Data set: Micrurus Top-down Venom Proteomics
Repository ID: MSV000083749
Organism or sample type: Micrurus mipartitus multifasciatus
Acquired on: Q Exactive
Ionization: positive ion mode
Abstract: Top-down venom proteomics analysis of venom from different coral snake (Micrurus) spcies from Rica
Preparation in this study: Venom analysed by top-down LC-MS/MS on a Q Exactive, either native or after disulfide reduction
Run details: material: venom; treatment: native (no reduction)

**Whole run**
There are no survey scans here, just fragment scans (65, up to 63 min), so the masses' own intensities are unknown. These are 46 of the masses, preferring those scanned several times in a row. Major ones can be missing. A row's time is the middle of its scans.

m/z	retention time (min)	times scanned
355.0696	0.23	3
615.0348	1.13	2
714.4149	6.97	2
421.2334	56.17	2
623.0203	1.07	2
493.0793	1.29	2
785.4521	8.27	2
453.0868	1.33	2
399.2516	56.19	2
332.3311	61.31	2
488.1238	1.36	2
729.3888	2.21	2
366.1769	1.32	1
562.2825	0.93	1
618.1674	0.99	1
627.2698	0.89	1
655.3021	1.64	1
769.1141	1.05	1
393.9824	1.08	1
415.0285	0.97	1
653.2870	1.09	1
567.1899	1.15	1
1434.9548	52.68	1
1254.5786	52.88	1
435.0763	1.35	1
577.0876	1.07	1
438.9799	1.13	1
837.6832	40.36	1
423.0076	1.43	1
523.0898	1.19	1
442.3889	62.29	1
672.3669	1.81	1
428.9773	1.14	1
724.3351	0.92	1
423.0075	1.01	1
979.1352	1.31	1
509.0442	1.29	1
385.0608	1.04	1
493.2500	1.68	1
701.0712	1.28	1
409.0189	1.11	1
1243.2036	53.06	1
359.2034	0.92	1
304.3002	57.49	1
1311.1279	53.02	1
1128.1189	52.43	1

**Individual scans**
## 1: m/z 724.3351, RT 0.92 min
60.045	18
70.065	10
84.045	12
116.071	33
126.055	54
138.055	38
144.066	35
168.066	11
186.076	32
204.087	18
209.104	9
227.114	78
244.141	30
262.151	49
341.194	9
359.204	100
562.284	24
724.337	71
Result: Likely formula C28H49N7O15 ([M+H]+, ion C28H50N7O15+).
Assigned peaks:
m/z 724.337 C28H50N7O15+ precursor
m/z 562.284 C22H40N7O10+
m/z 359.204 C14H27N6O5+
m/z 341.194 C14H25N6O4+
m/z 262.151 C9H20N5O4+
m/z 244.141 C9H18N5O3+
m/z 227.114 C9H15N4O3+
m/z 209.104 C9H13N4O2+
m/z 204.087 C8H14NO5+
m/z 186.076 C8H12NO4+
m/z 168.066 C8H10NO3+
m/z 144.066 C6H10NO3+
m/z 138.055 C7H8NO2+
m/z 126.055 C6H8NO2+
m/z 116.071 C5H10NO2+
m/z 84.045 C4H6NO+
m/z 70.065 C4H8N+
m/z 60.045 C2H6NO+

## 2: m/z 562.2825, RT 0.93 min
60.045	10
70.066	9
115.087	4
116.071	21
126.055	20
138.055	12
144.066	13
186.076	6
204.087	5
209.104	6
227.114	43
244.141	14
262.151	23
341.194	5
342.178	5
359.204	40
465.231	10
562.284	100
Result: Likely formula C22H39N7O10 ([M+H]+, ion C22H40N7O10+).
Structure candidates for C22H39N7O10 [M+H]+, most likely first:
CC(=O)NC1C(OCC(N)C(=O)NC(CCCNC(=N)N)C(=O)N2CCCC2C(=O)O)OC(CO)C(O)C1O (in silico), p=0.18
something else, p=0.82
Assigned peaks:
m/z 562.284 C22H40N7O10+ precursor
m/z 465.231 C17H33N6O9+ (loss of C5H7NO)
m/z 359.204 C14H27N6O5+
m/z 342.178 C14H24N5O5+
m/z 341.194 C14H25N6O4+
m/z 262.151 C9H20N5O4+
m/z 244.141 C9H18N5O3+
m/z 227.114 C9H15N4O3+
m/z 209.104 C9H13N4O2+
m/z 204.087 C8H14NO5+
m/z 186.076 C8H12NO4+
m/z 144.066 C6H10NO3+
m/z 138.055 C7H8NO2+
m/z 126.055 C6H8NO2+
m/z 116.071 C5H10NO2+
m/z 115.087 C5H11N2O+
m/z 70.066 C4H8N+
m/z 60.045 C2H6NO+

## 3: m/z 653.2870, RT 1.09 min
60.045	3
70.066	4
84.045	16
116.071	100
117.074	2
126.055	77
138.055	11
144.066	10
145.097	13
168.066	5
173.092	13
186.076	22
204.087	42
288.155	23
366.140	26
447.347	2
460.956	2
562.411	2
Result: Likely formula C26H44N4O15 ([M+H]+, ion C26H45N4O15+). Likely class: Polypeptides.
Structure candidates for C26H44N4O15 [M+H]+, most likely first:
CC(=O)NC1C(OC(C)C(N)C(=O)NC(C)C(=O)N2CCCC2C(=O)O)OC(CO)C(O)C1OC1OC(CO)C(O)C(O)C1O (in silico), p=0.18
something else, p=0.82
Assigned peaks:
m/z 366.140 C14H24NO10+
m/z 288.155 C12H22N3O5+
m/z 204.087 C8H14NO5+
m/z 186.076 C8H12NO4+
m/z 173.092 C7H13N2O3+
m/z 168.066 C8H10NO3+
m/z 145.097 C6H13N2O2+
m/z 144.066 C6H10NO3+
m/z 138.055 C7H8NO2+
m/z 126.055 C6H8NO2+
m/z 116.071 C5H10NO2+
m/z 84.045 C4H6NO+
m/z 70.066 C4H8N+

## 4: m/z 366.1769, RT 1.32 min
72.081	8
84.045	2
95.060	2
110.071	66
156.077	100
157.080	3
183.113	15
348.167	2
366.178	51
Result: Tentatively CC(C)C(NC(=O)C(N)CCC(=O)O)C(=O)NC(Cc1cnc[nH]1)C(=O)O or a related isomer (C16H25N5O6, [M+H-H2O]+).
Structure candidates, most likely first:
CC(C)C(NC(=O)C(N)CCC(=O)O)C(=O)NC(Cc1cnc[nH]1)C(=O)O as [M+H-H2O]+, p=0.41
CC(C)C(NC(=O)C1CCC(=O)N1)C(=O)NC(Cc1cnc[nH]1)C(=O)O as [M+H]+ (in silico), p=0.06
something else, p=0.53
Assigned peaks:
m/z 366.178 C16H24N5O5+ precursor
m/z 183.113 C9H15N2O2+
m/z 156.077 C6H10N3O2+
m/z 110.071 C5H8N3+
m/z 72.081 C4H10N+

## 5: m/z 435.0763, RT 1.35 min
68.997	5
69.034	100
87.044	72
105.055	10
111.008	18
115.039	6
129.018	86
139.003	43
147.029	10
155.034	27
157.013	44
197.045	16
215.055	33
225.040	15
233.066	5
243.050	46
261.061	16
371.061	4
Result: Likely formula C16H18O14 ([M+H]+, ion C16H19O14+).
Structure candidates for C16H18O14 [M+H]+, most likely first:
O=C(CC1(O)CC(=O)OC1=O)OCC(O)C(O)COC(=O)CC1(O)CC(=O)OC1=O (in silico), p=0.07
O=C(O)CC(O)(CC(=O)OCC#CCOC(=O)CC(O)(CC(=O)O)C(=O)O)C(=O)O (in silico), p=0.04
something else, p=0.89
Assigned peaks:
m/z 371.061 C15H15O11+ (loss of CH2O2 + H2O)
m/z 261.061 C10H13O8+
m/z 243.050 C10H11O7+
m/z 233.066 C9H13O7+
m/z 225.040 C10H9O6+
m/z 215.055 C9H11O6+
m/z 197.045 C9H9O5+
m/z 157.013 C6H5O5+
m/z 155.034 C7H7O4+
m/z 147.029 C5H7O5+
m/z 129.018 C5H5O4+
m/z 115.039 C5H7O3+
m/z 111.008 C5H3O3+
m/z 105.055 C4H9O3+
m/z 87.044 C4H7O2+
m/z 69.034 C4H5O+
m/z 68.997 C3HO2+

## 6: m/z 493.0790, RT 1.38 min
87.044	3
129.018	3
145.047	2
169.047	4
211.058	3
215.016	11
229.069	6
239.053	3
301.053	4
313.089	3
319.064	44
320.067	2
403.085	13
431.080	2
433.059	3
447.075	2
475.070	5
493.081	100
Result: Likely formula C16H22O16 ([M+Na]+, ion C16H22NaO16+). Likely class: Carboxylic acids and derivatives.
Structure candidates for C16H22O16 [M+Na]+, most likely first:
O=C(O)CC(O)(CC(=O)OCC(O)C(O)COC(=O)CC(O)(CC(=O)O)C(=O)O)C(=O)O (in silico), p=0.18
O=C(O)CC(O)(CC(=O)OCC(O)C(CO)OC(=O)CC(O)(CC(=O)O)C(=O)O)C(=O)O (in silico), p=0.03
something else, p=0.79
Assigned peaks:
m/z 493.081 C16H22NaO16+ precursor
m/z 475.070 C16H20NaO15+ (loss of H2O)
m/z 447.075 C15H20NaO14+ (loss of CH2O2)
m/z 433.059 C14H18NaO14+ (loss of C2H4O2)
m/z 431.080 C15H20NaO13+ (loss of CH2O3)
m/z 403.085 C14H20NaO12+ (loss of C2H2O4)
m/z 319.064 C10H16NaO10+
m/z 313.089 C12H18NaO8+
m/z 301.053 C10H14NaO9+
m/z 239.053 C9H12NaO6+
m/z 229.069 C8H14NaO6+
m/z 215.016 C6H8NaO7+
m/z 211.058 C8H12NaO5+
m/z 169.047 C6H10NaO4+
m/z 145.047 C4H10NaO4+
m/z 129.018 C5H5O4+
m/z 87.044 C4H7O2+

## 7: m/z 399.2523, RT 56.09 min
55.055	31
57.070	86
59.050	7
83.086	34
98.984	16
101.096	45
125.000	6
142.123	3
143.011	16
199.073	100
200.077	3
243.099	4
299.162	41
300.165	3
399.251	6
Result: Tri(butoxyethyl)phosphate, CCCCOCCOP(=O)(OCCOCCCC)OCCOCCCC; C18H39O7P, [M+H]+. No standard was run. Likely class: Organic phosphoric acids and derivatives.
Structure candidates for C18H39O7P [M+H]+, most likely first:
Tri(butoxyethyl)phosphate, CCCCOCCOP(=O)(OCCOCCCC)OCCOCCCC, p=0.97
something else, p=0.03
Assigned peaks:
m/z 399.251 C18H40O7P+ precursor
m/z 299.162 C12H28O6P+ from *OP(=O)(OCCOCCCC)OCCOCCCC
m/z 199.073 C6H16O5P+
m/z 143.011 C2H8O5P+
m/z 125.000 C2H6O4P+
m/z 101.096 C6H13O+ from *CCOCCCC
m/z 98.984 H4O4P+
m/z 83.086 C6H11+
m/z 59.050 C3H7O+
m/z 57.070 C4H9+ from *CCCC
m/z 55.055 C4H7+

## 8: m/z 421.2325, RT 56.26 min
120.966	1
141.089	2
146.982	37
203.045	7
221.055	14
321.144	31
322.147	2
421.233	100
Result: Appears at about the same time as scan 7, and together they fit one molecule, C18H39O7P, as [M+H]+ there and [M+Na]+ here. The ion is then C18H39NaO7P+.
Structure candidates for C18H39O7P [M+Na]+, most likely first:
Tri(butoxyethyl)phosphate, CCCCOCCOP(=O)(OCCOCCCC)OCCOCCCC, p=0.17
something else, p=0.83
Assigned peaks:
m/z 421.233 C18H39NaO7P+ precursor
m/z 321.144 C12H27NaO6P+
m/z 221.055 C6H15NaO5P+
m/z 203.045 C6H13NaO4P+
m/z 146.982 C2H5NaO4P+
m/z 141.089 C6H14NaO2+

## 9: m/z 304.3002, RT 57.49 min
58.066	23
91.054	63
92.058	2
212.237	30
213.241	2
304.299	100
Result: [M]+ of C21H38N: Benzododecinium, CCCCCCCCCCCC[N+](C)(C)Cc1ccccc1, or an isomer much like it.
Assigned peaks:
m/z 304.299 C21H38N+ precursor
m/z 212.237 C14H30N+ (loss of C7H8)
m/z 91.054 C7H7+
m/z 58.066 C3H8N+

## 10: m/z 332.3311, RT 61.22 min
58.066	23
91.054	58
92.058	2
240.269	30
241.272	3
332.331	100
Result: [M]+ of C23H42N: Benzyl-dimethyl-tetradecylammonium, CCCCCCCCCCCCCC[N+](C)(C)Cc1ccccc1, or an isomer much like it.
Assigned peaks:
m/z 332.331 C23H42N+ precursor
m/z 240.269 C16H34N+ (loss of C7H8)
m/z 91.054 C7H7+
m/z 58.066 C3H8N+

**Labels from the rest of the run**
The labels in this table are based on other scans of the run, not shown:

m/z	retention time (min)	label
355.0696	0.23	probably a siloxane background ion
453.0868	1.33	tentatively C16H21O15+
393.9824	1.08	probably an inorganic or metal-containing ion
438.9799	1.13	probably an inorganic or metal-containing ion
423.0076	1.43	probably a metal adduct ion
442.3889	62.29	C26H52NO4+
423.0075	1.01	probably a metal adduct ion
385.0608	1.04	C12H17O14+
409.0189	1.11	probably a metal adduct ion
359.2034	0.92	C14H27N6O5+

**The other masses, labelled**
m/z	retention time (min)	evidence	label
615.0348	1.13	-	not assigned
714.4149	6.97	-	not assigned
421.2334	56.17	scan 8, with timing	probably [M+Na]+ of the molecule that gives 399.2516 (Tri(butoxyethyl)phosphate), usually a lab contaminant
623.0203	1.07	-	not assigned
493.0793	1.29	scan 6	probably C16H22O16 [M+Na]+
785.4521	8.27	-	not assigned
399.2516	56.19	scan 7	Tri(butoxyethyl)phosphate, C18H39O7P [M+H]+, usually a lab contaminant
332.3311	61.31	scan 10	Benzyl-dimethyl-tetradecylammonium or an isomer, C23H42N [M]+, usually a lab contaminant
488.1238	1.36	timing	probably [M+NH4]+ of the molecule that gives 493.0793 (C16H22O16)
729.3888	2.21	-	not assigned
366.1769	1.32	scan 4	tentatively CC(C)C(NC(=O)C(N)CCC(=O)O)C(=O)NC(Cc1cnc[nH]1)C(=O)O or an isomer, C16H25N5O6 [M+H-H2O]+
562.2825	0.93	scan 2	probably C22H39N7O10 [M+H]+
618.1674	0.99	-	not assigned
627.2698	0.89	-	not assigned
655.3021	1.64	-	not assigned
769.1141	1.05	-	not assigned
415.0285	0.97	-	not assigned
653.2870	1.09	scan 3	probably C26H44N4O15 [M+H]+
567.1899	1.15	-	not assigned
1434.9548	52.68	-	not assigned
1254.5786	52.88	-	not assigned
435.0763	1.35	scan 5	probably C16H18O14 [M+H]+
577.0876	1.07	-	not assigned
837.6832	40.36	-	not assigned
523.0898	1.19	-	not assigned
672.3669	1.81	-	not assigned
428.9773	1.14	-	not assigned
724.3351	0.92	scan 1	probably C28H49N7O15 [M+H]+
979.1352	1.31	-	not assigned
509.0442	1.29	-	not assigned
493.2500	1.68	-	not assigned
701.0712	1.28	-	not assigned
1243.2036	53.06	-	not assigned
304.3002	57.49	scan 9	Benzododecinium or an isomer, C21H38N [M]+, usually a lab contaminant
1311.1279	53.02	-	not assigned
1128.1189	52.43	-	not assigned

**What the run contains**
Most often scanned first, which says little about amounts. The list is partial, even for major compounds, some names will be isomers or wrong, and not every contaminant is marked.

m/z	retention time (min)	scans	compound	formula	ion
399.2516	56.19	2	Tri(butoxyethyl)phosphate, usually a lab contaminant	C18H39O7P	[M+H]+
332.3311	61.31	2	Benzyl-dimethyl-tetradecylammonium or an isomer, usually a lab contaminant	C23H42N	[M]+
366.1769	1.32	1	tentatively CC(C)C(NC(=O)C(N)CCC(=O)O)C(=O)NC(Cc1cnc[nH]1)C(=O)O or an isomer	C16H25N5O6	[M+H-H2O]+
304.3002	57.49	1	Benzododecinium or an isomer, usually a lab contaminant	C21H38N	[M]+